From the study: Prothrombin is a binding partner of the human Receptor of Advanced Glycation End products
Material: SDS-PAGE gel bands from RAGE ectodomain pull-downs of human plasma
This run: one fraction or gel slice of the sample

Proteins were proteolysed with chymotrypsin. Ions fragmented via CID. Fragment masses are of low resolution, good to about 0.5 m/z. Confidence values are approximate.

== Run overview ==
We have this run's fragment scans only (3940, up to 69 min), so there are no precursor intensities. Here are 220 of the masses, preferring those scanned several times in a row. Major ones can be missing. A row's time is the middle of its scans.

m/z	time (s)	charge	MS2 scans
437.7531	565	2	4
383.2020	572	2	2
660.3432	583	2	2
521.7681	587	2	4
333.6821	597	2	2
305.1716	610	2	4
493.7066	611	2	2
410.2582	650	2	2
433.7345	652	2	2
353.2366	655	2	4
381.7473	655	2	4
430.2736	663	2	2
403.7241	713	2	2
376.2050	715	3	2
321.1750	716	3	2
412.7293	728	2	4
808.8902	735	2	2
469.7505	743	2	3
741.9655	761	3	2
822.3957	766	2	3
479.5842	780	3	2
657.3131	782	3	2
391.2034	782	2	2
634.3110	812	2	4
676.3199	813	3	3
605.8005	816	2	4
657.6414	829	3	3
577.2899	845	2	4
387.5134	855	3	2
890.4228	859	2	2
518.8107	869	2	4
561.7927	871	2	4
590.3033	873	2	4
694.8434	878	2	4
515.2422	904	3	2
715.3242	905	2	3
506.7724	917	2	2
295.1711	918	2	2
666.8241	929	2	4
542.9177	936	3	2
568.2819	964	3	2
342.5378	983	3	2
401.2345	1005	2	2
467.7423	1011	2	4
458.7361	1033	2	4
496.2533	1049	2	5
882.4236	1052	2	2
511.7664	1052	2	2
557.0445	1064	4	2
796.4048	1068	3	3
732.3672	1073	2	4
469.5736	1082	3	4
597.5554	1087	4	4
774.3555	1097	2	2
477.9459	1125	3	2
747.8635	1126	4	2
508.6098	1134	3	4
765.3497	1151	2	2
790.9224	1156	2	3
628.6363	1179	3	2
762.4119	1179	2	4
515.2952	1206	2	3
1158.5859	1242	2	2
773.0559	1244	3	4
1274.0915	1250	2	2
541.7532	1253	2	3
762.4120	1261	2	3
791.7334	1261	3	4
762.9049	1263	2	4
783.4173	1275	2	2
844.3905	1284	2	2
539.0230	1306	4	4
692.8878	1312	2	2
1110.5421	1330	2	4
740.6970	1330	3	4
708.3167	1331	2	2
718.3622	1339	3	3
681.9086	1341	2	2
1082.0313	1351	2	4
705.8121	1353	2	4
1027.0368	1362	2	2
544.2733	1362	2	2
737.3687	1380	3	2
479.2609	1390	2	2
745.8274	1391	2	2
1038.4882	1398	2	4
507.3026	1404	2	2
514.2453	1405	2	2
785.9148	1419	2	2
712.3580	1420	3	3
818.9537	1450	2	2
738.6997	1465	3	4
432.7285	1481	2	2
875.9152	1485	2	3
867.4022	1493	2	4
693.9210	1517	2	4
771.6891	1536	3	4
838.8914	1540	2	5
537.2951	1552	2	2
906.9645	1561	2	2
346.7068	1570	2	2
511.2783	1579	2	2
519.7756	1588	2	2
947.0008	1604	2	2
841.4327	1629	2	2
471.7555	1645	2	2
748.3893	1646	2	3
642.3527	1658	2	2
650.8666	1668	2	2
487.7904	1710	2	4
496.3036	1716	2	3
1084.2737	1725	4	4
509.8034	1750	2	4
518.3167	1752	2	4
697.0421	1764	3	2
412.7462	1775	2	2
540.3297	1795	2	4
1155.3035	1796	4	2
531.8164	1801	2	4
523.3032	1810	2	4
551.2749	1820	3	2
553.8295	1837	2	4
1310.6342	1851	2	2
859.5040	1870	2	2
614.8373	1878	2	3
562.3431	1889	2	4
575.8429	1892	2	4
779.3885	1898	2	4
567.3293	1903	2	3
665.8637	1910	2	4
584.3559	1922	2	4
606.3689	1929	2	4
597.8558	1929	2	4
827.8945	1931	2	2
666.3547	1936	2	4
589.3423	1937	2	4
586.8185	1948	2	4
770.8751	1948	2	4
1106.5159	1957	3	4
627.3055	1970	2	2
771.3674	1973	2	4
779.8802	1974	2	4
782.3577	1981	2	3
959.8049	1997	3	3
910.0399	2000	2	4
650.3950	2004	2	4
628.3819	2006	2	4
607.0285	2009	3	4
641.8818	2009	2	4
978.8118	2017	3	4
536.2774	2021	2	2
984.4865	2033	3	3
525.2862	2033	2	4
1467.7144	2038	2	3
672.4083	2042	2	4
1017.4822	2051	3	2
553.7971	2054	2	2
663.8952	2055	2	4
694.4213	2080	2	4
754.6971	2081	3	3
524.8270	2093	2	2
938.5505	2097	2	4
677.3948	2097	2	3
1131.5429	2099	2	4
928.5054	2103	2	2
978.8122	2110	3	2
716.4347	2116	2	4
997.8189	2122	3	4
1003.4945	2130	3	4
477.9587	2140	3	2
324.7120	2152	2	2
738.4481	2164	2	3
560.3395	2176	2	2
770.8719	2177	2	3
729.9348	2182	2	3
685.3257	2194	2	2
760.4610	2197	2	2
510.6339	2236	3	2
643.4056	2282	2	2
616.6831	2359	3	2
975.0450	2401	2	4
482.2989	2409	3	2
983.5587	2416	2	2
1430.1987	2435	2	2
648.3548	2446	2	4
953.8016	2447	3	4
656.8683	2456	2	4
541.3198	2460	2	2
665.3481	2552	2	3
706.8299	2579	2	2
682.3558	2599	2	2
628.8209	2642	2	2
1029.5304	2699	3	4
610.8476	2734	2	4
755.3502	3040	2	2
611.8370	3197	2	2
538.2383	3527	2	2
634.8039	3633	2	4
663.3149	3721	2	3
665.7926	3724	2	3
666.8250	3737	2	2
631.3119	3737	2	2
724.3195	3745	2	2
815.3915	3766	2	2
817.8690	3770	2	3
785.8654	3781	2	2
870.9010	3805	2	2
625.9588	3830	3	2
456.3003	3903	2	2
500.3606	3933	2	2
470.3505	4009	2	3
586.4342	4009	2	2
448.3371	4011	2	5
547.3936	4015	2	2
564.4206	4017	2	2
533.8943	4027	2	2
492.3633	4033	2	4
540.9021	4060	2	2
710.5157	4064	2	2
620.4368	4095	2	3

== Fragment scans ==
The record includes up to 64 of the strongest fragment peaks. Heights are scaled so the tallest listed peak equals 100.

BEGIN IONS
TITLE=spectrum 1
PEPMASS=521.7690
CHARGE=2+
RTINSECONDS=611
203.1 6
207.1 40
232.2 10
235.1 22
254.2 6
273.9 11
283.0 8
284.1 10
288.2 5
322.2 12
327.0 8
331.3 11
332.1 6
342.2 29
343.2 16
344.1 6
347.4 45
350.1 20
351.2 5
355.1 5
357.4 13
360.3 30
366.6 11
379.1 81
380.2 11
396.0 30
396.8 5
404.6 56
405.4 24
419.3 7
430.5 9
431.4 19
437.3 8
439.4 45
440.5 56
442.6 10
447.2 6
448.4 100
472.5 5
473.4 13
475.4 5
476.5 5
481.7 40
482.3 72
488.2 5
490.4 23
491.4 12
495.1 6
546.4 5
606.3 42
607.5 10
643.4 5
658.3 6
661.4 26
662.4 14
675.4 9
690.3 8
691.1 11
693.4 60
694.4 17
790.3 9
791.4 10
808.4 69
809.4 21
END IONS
Best hit: YADSVKGRF
Est. probability: 99%
Next best: n/a
Explained peaks: 379.1 = y3, 254.2 = y4²⁺, 606.3 = y5, 693.4 = y6, 347.4 = y6²⁺, 808.4 = y7, 404.6 = y7²⁺, 440.5 = y8²⁺, 235.1 = b2, 350.1 = b3, 437.3 = b4, 439.4 = b8²⁺, 791.4 = y7-NH3, 419.3 = b4-H2O, 207.1 = a2, 322.2 = y2 or a3, 351.2 = b3 13C, 380.2 = y3 13C, 607.5 = y5 13C, 694.4 = y6 13C, 809.4 = y7 13C

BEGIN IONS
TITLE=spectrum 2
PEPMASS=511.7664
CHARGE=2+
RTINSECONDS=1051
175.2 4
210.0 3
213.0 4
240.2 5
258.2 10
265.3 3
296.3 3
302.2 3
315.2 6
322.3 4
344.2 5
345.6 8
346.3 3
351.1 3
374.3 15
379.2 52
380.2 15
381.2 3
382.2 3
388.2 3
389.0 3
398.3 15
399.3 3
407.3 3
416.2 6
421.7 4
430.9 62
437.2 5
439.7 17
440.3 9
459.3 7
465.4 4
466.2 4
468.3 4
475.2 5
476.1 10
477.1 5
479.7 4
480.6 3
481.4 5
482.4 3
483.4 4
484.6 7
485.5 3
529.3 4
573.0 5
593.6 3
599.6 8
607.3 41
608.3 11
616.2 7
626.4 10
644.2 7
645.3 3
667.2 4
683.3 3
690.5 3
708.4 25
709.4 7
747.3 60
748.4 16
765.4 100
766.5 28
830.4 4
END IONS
Best hit: SGIGTLDGFR
Est. probability: 99%
Next best: n/a
Explained peaks: 175.2 = y1, 322.3 = y2, 379.2 = y3, 607.3 = y5, 708.4 = y6, 765.4 = y7, 439.7 = y8²⁺, 258.2 = b3, 315.2 = b4, 416.2 = b5, 529.3 = b6, 476.1 = y4-H2O, 374.3 = y7-H2O²⁺, 430.9 = y8-H2O²⁺, 240.2 = b3-H2O, 398.3 = b5-H2O, 626.4 = b7-H2O, 683.3 = b8-H2O, 830.4 = b9-H2O, 388.2 = a5, 380.2 = y3 13C, 399.3 = b5-H2O 13C, 608.3 = y5 13C, 709.4 = y6 13C, 766.5 = y7 13C

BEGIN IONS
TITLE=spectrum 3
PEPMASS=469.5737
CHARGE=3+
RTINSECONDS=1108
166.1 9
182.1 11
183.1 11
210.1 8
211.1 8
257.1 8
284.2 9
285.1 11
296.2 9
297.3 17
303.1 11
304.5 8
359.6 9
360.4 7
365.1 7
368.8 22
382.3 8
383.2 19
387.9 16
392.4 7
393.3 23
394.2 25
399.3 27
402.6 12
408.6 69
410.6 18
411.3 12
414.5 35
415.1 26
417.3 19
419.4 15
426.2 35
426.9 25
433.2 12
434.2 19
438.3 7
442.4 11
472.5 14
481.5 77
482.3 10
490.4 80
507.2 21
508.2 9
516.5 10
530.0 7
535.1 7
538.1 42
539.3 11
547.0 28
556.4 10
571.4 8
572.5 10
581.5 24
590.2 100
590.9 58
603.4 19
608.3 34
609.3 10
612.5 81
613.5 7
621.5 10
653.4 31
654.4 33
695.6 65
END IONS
Best hit: QVSLQDKTGFHF
Est. probability: 99%
Next best: n/a
Explained peaks: 166.1 = y1, 303.1 = y2, 507.2 = y4, 608.3 = y5, 368.8 = y6²⁺, 426.2 = y7²⁺, 490.4 = y8²⁺, 547.0 = y9²⁺, 365.1 = y9³⁺, 590.2 = y10²⁺, 556.4 = b5, 621.5 = b11²⁺, 210.1 = b2-H2O, 411.3 = b4-NH3, 612.5 = b11-H2O²⁺, 508.2 = y4 13C, 609.3 = y5 13C

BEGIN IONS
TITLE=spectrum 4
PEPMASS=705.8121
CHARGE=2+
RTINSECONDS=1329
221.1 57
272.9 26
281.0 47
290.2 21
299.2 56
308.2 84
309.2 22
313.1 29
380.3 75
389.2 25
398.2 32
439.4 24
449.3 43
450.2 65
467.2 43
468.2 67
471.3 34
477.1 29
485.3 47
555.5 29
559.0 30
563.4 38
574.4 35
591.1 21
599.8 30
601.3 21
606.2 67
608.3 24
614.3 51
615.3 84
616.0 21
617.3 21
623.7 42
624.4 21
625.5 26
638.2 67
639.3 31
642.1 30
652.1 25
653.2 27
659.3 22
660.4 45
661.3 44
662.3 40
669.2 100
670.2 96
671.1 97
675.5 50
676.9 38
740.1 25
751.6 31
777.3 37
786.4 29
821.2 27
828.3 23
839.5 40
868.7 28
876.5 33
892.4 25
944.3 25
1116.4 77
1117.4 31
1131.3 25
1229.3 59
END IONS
Best hit: NFPPSQDASGDLY
Est. probability: 99%
Next best: n/a
Explained peaks: 467.2 = y4, 740.1 = y7, 671.1 = b6, 786.4 = b7, 944.3 = b9, 1116.4 = b11, 1229.3 = b12, 653.2 = b6-H2O, 1117.4 = b11 13C

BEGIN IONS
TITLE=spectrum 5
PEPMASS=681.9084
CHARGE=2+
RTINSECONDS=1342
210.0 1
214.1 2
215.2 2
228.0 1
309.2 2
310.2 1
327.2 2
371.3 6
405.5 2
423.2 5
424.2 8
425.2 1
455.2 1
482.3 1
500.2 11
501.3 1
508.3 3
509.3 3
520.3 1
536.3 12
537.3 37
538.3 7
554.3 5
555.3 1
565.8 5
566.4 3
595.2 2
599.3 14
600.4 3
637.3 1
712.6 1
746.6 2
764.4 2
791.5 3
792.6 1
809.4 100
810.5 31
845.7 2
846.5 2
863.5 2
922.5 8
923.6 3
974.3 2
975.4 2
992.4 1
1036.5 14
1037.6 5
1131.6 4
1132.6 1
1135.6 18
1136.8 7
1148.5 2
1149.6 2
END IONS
Best hit: QVVNLPIVERPV
Est. probability: 50%
Next best: QVVNLPLVERPV, probability 50%
The sequence fits with Ile and with Leu.
Explained peaks, assuming the first: 371.3 = y3, 500.2 = y4, 599.3 = y5, 809.4 = y7, 922.5 = y8, 1036.5 = y9, 1135.6 = y10, 327.2 = b3, 554.3 = b5, 764.4 = b7, 863.5 = b8, 1148.5 = b10, 791.5 = y7-H2O, 309.2 = b3-H2O, 423.2 = b4-H2O, 424.2 = b4-NH3, 536.3 = b5-H2O, 537.3 = b5-NH3, 846.5 = b8-NH3, 1131.6 = b10-NH3, 425.2 = b4-NH3 13C, 501.3 = y4 13C, 538.3 = b5-NH3 13C, 555.3 = b5 13C, 600.4 = y5 13C, 792.6 = y7-H2O 13C, 810.5 = y7 13C, 923.6 = y8 13C, 1037.6 = y9 13C, 1132.6 = b10-NH3 13C, 1136.8 = y10 13C, 1149.6 = b10 13C

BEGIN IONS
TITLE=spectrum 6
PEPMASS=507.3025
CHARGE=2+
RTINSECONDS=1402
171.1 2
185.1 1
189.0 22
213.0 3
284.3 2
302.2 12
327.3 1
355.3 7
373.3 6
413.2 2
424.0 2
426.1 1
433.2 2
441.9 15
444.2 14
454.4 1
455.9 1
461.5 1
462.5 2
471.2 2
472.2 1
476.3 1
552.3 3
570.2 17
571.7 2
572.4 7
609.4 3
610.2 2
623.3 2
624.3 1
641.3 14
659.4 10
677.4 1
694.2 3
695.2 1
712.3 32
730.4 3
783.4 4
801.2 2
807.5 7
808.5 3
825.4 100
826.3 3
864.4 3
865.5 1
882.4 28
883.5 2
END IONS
Best hit: LVAASQAALGL
Est. probability: 99%
Next best: n/a
Explained peaks: 189.0 = y2, 302.2 = y3, 373.3 = y4, 444.2 = y5, 572.4 = y6, 659.4 = y7, 730.4 = y8, 801.2 = y9, 213.0 = b2, 570.2 = b6, 641.3 = b7, 712.3 = b8, 825.4 = b9, 882.4 = b10, 783.4 = y9-H2O, 552.3 = b6-H2O, 623.3 = b7-H2O, 694.2 = b8-H2O, 807.5 = b9-H2O, 864.4 = b10-H2O, 695.2 = b8-H2O 13C, 826.3 = b9 13C

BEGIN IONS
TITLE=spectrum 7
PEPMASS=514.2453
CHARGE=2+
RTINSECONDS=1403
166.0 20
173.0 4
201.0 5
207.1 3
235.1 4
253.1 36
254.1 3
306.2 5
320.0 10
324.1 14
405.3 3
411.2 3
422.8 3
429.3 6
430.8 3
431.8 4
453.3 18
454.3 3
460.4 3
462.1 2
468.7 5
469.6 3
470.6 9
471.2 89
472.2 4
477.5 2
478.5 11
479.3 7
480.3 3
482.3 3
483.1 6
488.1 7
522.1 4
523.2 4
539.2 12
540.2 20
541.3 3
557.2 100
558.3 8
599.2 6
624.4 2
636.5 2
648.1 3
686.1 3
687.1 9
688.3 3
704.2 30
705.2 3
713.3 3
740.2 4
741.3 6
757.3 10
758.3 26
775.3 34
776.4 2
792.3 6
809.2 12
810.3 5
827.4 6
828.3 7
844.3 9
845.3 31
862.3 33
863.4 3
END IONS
Best hit: SLNNQFASF
Est. probability: 99%
Next best: n/a
Explained peaks: 166.0 = y1, 253.1 = y2, 324.1 = y3, 471.2 = y4, 599.2 = y5, 713.3 = y6, 827.4 = y7, 201.0 = b2, 429.3 = b4, 557.2 = b5, 704.2 = b6, 775.3 = b7, 862.3 = b8, 235.1 = y2-H2O, 411.2 = b4-H2O, 539.2 = b5-H2O, 540.2 = b5-NH3, 687.1 = b6-NH3, 757.3 = b7-H2O, 758.3 = b7-NH3, 844.3 = b8-H2O, 845.3 = b8-NH3, 173.0 = a2, 472.2 = y4 13C, 541.3 = b5-NH3 13C, 558.3 = b5 13C, 688.3 = b6-NH3 13C, 705.2 = b6 13C, 776.4 = b7 13C, 863.4 = b8 13C

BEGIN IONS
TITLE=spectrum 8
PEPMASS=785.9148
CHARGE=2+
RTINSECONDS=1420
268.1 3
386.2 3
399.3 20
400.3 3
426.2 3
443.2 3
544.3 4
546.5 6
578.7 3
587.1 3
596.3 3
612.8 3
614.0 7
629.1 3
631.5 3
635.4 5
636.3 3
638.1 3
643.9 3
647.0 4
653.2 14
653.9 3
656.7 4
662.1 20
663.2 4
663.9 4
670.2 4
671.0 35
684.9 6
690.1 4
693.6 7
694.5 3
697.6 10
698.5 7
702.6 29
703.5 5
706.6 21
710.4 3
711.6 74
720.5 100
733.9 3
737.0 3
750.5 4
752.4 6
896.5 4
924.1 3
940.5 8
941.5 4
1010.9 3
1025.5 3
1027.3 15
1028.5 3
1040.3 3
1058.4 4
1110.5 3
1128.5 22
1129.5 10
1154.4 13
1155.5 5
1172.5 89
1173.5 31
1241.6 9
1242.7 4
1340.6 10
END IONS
Best hit: NSGALTSGVHTFPAVL
Est. probability: 99%
Next best: n/a
Explained peaks: 399.3 = y4, 940.5 = y9, 1027.3 = y10, 1128.5 = y11, 1241.6 = y12, 443.2 = b5, 544.3 = b6, 1025.5 = b11, 1172.5 = b12, 1340.6 = b14, 671.0 = b14²⁺, 720.5 = b15²⁺, 1110.5 = y11-H2O, 426.2 = b5-NH3, 670.2 = b8-H2O, 1154.4 = b12-H2O, 400.3 = y4 13C, 941.5 = y9 13C, 1028.5 = y10 13C, 1129.5 = y11 13C, 1173.5 = b12 13C, 1242.7 = y12 13C

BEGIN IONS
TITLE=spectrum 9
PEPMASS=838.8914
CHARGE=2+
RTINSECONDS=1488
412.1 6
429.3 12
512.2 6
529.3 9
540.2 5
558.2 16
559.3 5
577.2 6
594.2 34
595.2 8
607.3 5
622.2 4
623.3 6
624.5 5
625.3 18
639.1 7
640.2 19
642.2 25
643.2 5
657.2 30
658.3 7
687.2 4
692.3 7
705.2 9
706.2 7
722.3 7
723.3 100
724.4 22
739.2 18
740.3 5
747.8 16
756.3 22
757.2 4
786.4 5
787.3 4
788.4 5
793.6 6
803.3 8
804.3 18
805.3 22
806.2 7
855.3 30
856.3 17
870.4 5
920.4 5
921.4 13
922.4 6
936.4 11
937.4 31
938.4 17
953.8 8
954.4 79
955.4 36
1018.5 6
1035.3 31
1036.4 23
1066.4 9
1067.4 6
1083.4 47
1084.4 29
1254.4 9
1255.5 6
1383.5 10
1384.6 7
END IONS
Best hit: LGEDNINVVEGNEQF
Est. probability: 99%
Next best: n/a
Explained peaks: 594.2 = y5, 723.3 = y6, 921.4 = y8, 1035.3 = y9, 529.3 = b5, 642.2 = b6, 756.3 = b7, 855.3 = b8, 954.4 = b9, 1083.4 = b10, 1383.5 = b13, 577.2 = y5-NH3, 705.2 = y6-H2O, 804.3 = y7-H2O, 805.3 = y7-NH3, 512.2 = b5-NH3, 625.3 = b6-NH3, 739.2 = b7-NH3, 936.4 = b9-H2O, 937.4 = b9-NH3, 1066.4 = b10-NH3, 595.2 = y5 13C, 643.2 = b6 13C, 724.4 = y6 13C, 740.3 = b7-NH3 13C, 757.2 = b7 13C, 806.2 = y7-NH3 13C, 856.3 = b8 13C, 922.4 = y8 13C, 938.4 = b9-NH3 13C, 955.4 = b9 13C, 1036.4 = y9 13C, 1067.4 = b10-NH3 13C, 1084.4 = b10 13C, 1384.6 = b13 13C

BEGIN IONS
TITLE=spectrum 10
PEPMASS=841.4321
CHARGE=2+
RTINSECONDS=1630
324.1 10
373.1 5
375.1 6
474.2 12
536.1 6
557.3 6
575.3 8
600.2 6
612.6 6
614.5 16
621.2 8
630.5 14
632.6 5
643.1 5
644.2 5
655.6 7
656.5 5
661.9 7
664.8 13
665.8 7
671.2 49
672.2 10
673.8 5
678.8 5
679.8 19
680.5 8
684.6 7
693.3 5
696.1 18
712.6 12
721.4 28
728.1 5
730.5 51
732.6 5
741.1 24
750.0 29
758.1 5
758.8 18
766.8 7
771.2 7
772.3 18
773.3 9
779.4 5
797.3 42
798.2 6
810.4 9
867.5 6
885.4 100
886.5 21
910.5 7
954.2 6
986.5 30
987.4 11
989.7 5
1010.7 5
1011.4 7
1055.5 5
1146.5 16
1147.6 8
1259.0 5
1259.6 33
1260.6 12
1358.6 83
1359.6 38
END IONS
Best hit: NLRESATITC(cam)LVTGF
Est. probability: 99%
Next best: n/a
Explained peaks: 324.1 = y3, 536.1 = y5, 696.1 = y6, 797.3 = y7, 1011.4 = y9, 600.2 = b5, 671.2 = b6, 772.3 = b7, 885.4 = b8, 986.5 = b9, 1146.5 = b10, 1259.6 = b11, 630.5 = b11²⁺, 1358.6 = b12, 679.8 = b12²⁺, 730.5 = b13²⁺, 758.8 = b14²⁺, 779.4 = y7-H2O, 867.5 = b8-H2O, 672.2 = b6 13C, 773.3 = b7 13C, 798.2 = y7 13C, 886.5 = b8 13C, 987.4 = b9 13C, 1147.6 = b10 13C, 1260.6 = b11 13C, 1359.6 = b12 13C

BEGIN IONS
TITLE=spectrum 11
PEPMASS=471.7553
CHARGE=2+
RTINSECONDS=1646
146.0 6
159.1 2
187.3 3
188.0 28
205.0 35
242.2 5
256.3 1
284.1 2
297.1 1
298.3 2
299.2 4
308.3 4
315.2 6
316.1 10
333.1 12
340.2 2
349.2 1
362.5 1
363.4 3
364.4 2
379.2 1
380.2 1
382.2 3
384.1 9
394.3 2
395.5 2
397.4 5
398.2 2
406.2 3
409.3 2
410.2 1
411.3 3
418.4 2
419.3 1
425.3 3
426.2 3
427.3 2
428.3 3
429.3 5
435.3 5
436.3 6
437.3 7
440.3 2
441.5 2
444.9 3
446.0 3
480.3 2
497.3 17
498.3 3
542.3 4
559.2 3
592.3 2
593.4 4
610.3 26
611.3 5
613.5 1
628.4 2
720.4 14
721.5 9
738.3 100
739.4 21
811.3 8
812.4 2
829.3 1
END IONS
Best hit: SPAQILQW
Est. probability: 99%
Next best: n/a
Explained peaks: 205.0 = y1, 333.1 = y2, 446.0 = y3, 559.2 = y4, 384.1 = b4, 497.3 = b5, 610.3 = b6, 738.3 = b7, 188.0 = y1-NH3, 316.1 = y2-NH3, 428.3 = y3-H2O, 429.3 = y3-NH3, 542.3 = y4-NH3, 592.3 = b6-H2O, 593.4 = b6-NH3, 720.4 = b7-H2O, 159.1 = imm. W, 498.3 = b5 13C, 611.3 = b6 13C, 739.4 = b7 13C

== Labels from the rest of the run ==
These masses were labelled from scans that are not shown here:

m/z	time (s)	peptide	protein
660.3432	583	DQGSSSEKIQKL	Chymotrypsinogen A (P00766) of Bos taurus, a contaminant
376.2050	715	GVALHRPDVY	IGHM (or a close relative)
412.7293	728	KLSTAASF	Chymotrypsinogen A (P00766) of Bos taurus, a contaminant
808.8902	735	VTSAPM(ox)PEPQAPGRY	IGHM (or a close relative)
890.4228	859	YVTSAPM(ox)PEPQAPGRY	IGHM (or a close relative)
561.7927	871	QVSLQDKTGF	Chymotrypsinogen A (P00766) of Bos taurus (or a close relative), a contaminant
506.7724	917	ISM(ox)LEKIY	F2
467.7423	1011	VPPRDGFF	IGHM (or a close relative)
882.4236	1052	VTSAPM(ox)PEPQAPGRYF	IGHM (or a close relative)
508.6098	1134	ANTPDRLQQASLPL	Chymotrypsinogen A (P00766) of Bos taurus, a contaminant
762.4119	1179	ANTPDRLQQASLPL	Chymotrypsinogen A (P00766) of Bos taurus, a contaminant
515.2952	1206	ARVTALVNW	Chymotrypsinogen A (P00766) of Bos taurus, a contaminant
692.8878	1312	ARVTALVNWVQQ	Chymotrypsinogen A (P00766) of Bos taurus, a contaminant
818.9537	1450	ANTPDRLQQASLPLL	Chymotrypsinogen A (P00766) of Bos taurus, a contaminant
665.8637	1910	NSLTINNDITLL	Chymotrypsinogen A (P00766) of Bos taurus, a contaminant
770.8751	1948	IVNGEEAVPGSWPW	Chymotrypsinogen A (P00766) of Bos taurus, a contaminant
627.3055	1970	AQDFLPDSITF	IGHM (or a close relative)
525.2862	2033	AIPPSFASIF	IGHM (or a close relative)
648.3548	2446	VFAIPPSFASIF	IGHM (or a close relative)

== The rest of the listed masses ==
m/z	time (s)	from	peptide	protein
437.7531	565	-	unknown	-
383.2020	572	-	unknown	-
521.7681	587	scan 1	YADSVKGRF	Immunoglobulin alpha-2 heavy chain (P0DOX2) (or a close relative)
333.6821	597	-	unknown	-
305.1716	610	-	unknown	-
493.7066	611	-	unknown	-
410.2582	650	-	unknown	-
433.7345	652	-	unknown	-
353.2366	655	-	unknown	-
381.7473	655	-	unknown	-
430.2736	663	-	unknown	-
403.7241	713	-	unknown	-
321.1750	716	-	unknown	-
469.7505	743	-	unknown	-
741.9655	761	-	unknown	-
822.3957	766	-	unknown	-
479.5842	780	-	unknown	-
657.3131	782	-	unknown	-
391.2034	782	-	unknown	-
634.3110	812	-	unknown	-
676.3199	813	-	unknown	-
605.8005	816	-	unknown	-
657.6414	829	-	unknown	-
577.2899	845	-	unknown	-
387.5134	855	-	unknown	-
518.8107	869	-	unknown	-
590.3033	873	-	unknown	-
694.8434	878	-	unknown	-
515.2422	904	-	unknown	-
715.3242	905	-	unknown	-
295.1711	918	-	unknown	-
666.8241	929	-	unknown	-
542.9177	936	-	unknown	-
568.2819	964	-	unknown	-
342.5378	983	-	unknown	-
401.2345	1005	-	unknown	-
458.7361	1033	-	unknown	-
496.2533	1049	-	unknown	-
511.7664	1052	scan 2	SGIGTLDGFR	FGA
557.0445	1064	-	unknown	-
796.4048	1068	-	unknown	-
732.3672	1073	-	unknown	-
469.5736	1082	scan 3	QVSLQDKTGFHF	Chymotrypsinogen A (P00766) of Bos taurus (or a close relative), a contaminant
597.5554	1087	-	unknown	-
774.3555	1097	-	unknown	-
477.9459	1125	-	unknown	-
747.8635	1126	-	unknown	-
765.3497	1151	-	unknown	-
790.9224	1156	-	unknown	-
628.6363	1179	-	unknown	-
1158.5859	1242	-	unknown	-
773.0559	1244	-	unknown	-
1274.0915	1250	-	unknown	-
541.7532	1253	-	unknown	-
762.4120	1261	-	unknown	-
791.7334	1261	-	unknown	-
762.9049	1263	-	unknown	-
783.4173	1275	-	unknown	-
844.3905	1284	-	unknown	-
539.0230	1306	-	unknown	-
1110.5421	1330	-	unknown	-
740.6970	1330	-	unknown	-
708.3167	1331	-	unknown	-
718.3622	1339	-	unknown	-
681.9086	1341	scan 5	QVVNLPIVERPV (I or L uncertain)	F2
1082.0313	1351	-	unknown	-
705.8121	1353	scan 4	NFPPSQDASGDLY	IGHA1 (or a close relative)
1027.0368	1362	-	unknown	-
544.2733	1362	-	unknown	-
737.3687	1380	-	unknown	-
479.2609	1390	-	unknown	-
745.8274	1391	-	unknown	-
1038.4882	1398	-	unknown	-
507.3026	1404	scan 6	LVAASQAALGL	ALB
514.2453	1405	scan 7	SLNNQFASF	KRT1 (or a close relative), a contaminant
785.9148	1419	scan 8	NSGALTSGVHTFPAVL	Immunoglobulin gamma-1 heavy chain (P0DOX5) (or a close relative)
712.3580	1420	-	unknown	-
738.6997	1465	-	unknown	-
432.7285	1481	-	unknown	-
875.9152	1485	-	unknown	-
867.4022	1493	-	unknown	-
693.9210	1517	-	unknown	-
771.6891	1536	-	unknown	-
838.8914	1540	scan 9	LGEDNINVVEGNEQF	PRSS1 of Bos taurus, a contaminant
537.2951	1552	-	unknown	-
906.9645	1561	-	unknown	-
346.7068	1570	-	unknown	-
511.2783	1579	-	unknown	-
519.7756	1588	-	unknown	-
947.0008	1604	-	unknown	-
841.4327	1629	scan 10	NLRESATITC(cam)LVTGF	IGHM (or a close relative)
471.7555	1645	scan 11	SPAQILQW	CSN3 of Bos taurus, a contaminant
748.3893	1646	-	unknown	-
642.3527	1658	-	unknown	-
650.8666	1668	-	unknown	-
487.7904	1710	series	probably a PEG-type polymer or detergent, in a series with steps of C2H4O	-
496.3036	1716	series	probably a PEG-type polymer or detergent, in a series with steps of C2H4O	-
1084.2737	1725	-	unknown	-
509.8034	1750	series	probably a PEG-type polymer or detergent, in a series with steps of C2H4O	-
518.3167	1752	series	probably a PEG-type polymer or detergent, in a series with steps of C2H4O	-
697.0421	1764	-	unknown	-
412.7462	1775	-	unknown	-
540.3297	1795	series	probably a PEG-type polymer or detergent, in a series with steps of C2H4O	-
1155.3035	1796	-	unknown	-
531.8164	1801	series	probably a PEG-type polymer or detergent, in a series with steps of C2H4O	-
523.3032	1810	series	probably a PEG-type polymer or detergent, in a series with steps of C2H4O	-
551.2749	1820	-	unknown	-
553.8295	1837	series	probably a PEG-type polymer or detergent, in a series with steps of C2H4O	-
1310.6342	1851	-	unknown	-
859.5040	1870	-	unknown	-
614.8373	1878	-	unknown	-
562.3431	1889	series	probably a PEG-type polymer or detergent, in a series with steps of C2H4O	-
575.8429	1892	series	probably a PEG-type polymer or detergent, in a series with steps of C2H4O	-
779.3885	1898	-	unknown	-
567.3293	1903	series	probably a PEG-type polymer or detergent, in a series with steps of C2H4O	-
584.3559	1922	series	probably a PEG-type polymer or detergent, in a series with steps of C2H4O	-
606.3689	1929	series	probably a PEG-type polymer or detergent, in a series with steps of C2H4O	-
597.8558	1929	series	probably a PEG-type polymer or detergent, in a series with steps of C2H4O	-
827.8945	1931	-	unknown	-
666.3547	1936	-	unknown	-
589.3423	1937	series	probably a PEG-type polymer or detergent, in a series with steps of C2H4O	-
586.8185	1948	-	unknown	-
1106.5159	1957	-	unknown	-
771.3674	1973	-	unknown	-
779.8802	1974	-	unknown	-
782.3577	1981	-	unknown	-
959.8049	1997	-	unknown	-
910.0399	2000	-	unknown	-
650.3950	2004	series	probably a PEG-type polymer or detergent, in a series with steps of C2H4O	-
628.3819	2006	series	probably a PEG-type polymer or detergent, in a series with steps of C2H4O	-
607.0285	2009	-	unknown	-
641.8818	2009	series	probably a PEG-type polymer or detergent, in a series with steps of C2H4O	-
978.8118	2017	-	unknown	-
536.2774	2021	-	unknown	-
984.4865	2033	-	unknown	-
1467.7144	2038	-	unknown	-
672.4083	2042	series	probably a PEG-type polymer or detergent, in a series with steps of C2H4O	-
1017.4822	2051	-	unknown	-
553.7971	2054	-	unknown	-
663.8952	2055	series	probably a PEG-type polymer or detergent, in a series with steps of C2H4O	-
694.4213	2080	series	probably a PEG-type polymer or detergent, in a series with steps of C2H4O	-
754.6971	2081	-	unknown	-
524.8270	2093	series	probably a PEG-type polymer or detergent, in a series with steps of C2H4O	-
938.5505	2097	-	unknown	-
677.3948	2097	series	probably a PEG-type polymer or detergent, in a series with steps of C2H4O	-
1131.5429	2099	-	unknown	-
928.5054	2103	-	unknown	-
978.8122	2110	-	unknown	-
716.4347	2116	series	probably a PEG-type polymer or detergent, in a series with steps of C2H4O	-
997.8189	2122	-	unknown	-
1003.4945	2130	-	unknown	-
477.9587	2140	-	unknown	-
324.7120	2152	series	probably a PEG-type polymer or detergent, in a series with steps of C2H4O	-
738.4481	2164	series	probably a PEG-type polymer or detergent, in a series with steps of C2H4O	-
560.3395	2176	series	probably a PEG-type polymer or detergent, in a series with steps of C2H4O	-
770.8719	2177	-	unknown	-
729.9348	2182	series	probably a PEG-type polymer or detergent, in a series with steps of C2H4O	-
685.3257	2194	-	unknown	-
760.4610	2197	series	probably a PEG-type polymer or detergent, in a series with steps of C2H4O	-
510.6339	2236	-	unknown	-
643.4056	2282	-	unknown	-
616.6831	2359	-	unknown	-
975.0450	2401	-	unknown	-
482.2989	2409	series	probably a PEG-type polymer or detergent, in a series with steps of C2H4O	-
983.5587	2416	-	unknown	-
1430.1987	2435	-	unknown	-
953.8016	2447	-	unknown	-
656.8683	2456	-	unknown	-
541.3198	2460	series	probably a PEG-type polymer or detergent, in a series with steps of C2H4O	-
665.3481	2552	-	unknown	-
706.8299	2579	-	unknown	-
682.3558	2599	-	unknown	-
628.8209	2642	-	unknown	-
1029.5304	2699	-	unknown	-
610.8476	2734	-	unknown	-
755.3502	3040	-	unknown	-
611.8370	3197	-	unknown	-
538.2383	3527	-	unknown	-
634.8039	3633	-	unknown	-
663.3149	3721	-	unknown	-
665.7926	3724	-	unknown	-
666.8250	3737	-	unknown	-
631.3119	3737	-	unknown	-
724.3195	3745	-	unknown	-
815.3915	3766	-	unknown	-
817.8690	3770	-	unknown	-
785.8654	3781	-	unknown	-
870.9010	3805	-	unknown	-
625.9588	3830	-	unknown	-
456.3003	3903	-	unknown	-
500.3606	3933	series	probably a PEG-type polymer or detergent, in a series with steps of C2H4O	-
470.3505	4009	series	probably a PEG-type polymer or detergent, in a series with steps of C2H4O	-
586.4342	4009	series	probably a PEG-type polymer or detergent, in a series with steps of C2H4O	-
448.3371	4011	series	probably a PEG-type polymer or detergent, in a series with steps of C2H4O	-
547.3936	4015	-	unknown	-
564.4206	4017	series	probably a PEG-type polymer or detergent, in a series with steps of C2H4O	-
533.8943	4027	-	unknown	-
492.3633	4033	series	probably a PEG-type polymer or detergent, in a series with steps of C2H4O	-
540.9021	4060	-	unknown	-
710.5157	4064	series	probably a PEG-type polymer or detergent, in a series with steps of C2H4O	-
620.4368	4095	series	probably a PEG-type polymer or detergent, in a series with steps of C2H4O	-

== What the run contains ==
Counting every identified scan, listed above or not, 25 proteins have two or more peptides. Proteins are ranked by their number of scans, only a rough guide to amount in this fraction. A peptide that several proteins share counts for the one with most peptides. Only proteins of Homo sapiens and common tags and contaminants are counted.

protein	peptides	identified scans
Chymotrypsinogen A (P00766, Bos taurus), a common contaminant	45	113
Prothrombin (F2, P00734)	46	93
Immunoglobulin heavy constant mu (IGHM, P01871)	41	78
Immunoglobulin heavy constant alpha 1 (IGHA1, P01876)	20	41
Serine protease 1 (PRSS1, P00760, Bos taurus), a common contaminant	18	41
Keratin, type II cytoskeletal 1 (KRT1, P04264), a common contaminant	19	37
C4b-binding protein alpha chain (C4BPA, P04003)	13	23
Albumin (ALB, P02768)	14	22
Immunoglobulin gamma-1 heavy chain (P0DOX5) (or a close relative)	13	22
Kininogen-1 (KNG1, P01042)	11	22
Advanced glycosylation end product-specific receptor (AGER, Q15109)	12	21
Keratin, type I cytoskeletal 10 (KRT10, P13645), a common contaminant	11	19
Complement C4-A (C4A, P0C0L4) (or a close relative)	9	13
Keratin, type I cytoskeletal 9 (KRT9, P35527), a common contaminant	7	12
Vitamin K-dependent protein S (PROS1, P07225)	6	11
Vitronectin (VTN, P04004)	6	11
Immunoglobulin alpha-2 heavy chain (P0DOX2)	5	11
Fibrinogen beta chain (FGB, P02675)	5	8
Streptavidin (P22629, Streptomyces avidinii), a common contaminant	5	7
Beta-casein (CSN2, P02666, Bos taurus), a common contaminant	4	6
Histidine-rich glycoprotein (HRG, P04196)	3	5
Kappa-casein (CSN3, P02668, Bos taurus), a common contaminant	3	5
Beta-lactoglobulin (LGB, P02754, Bos taurus), a common contaminant	3	4
Fibrinogen alpha chain (FGA, P02671)	2	3
Thrombospondin-1 (THBS1, P07996)	2	2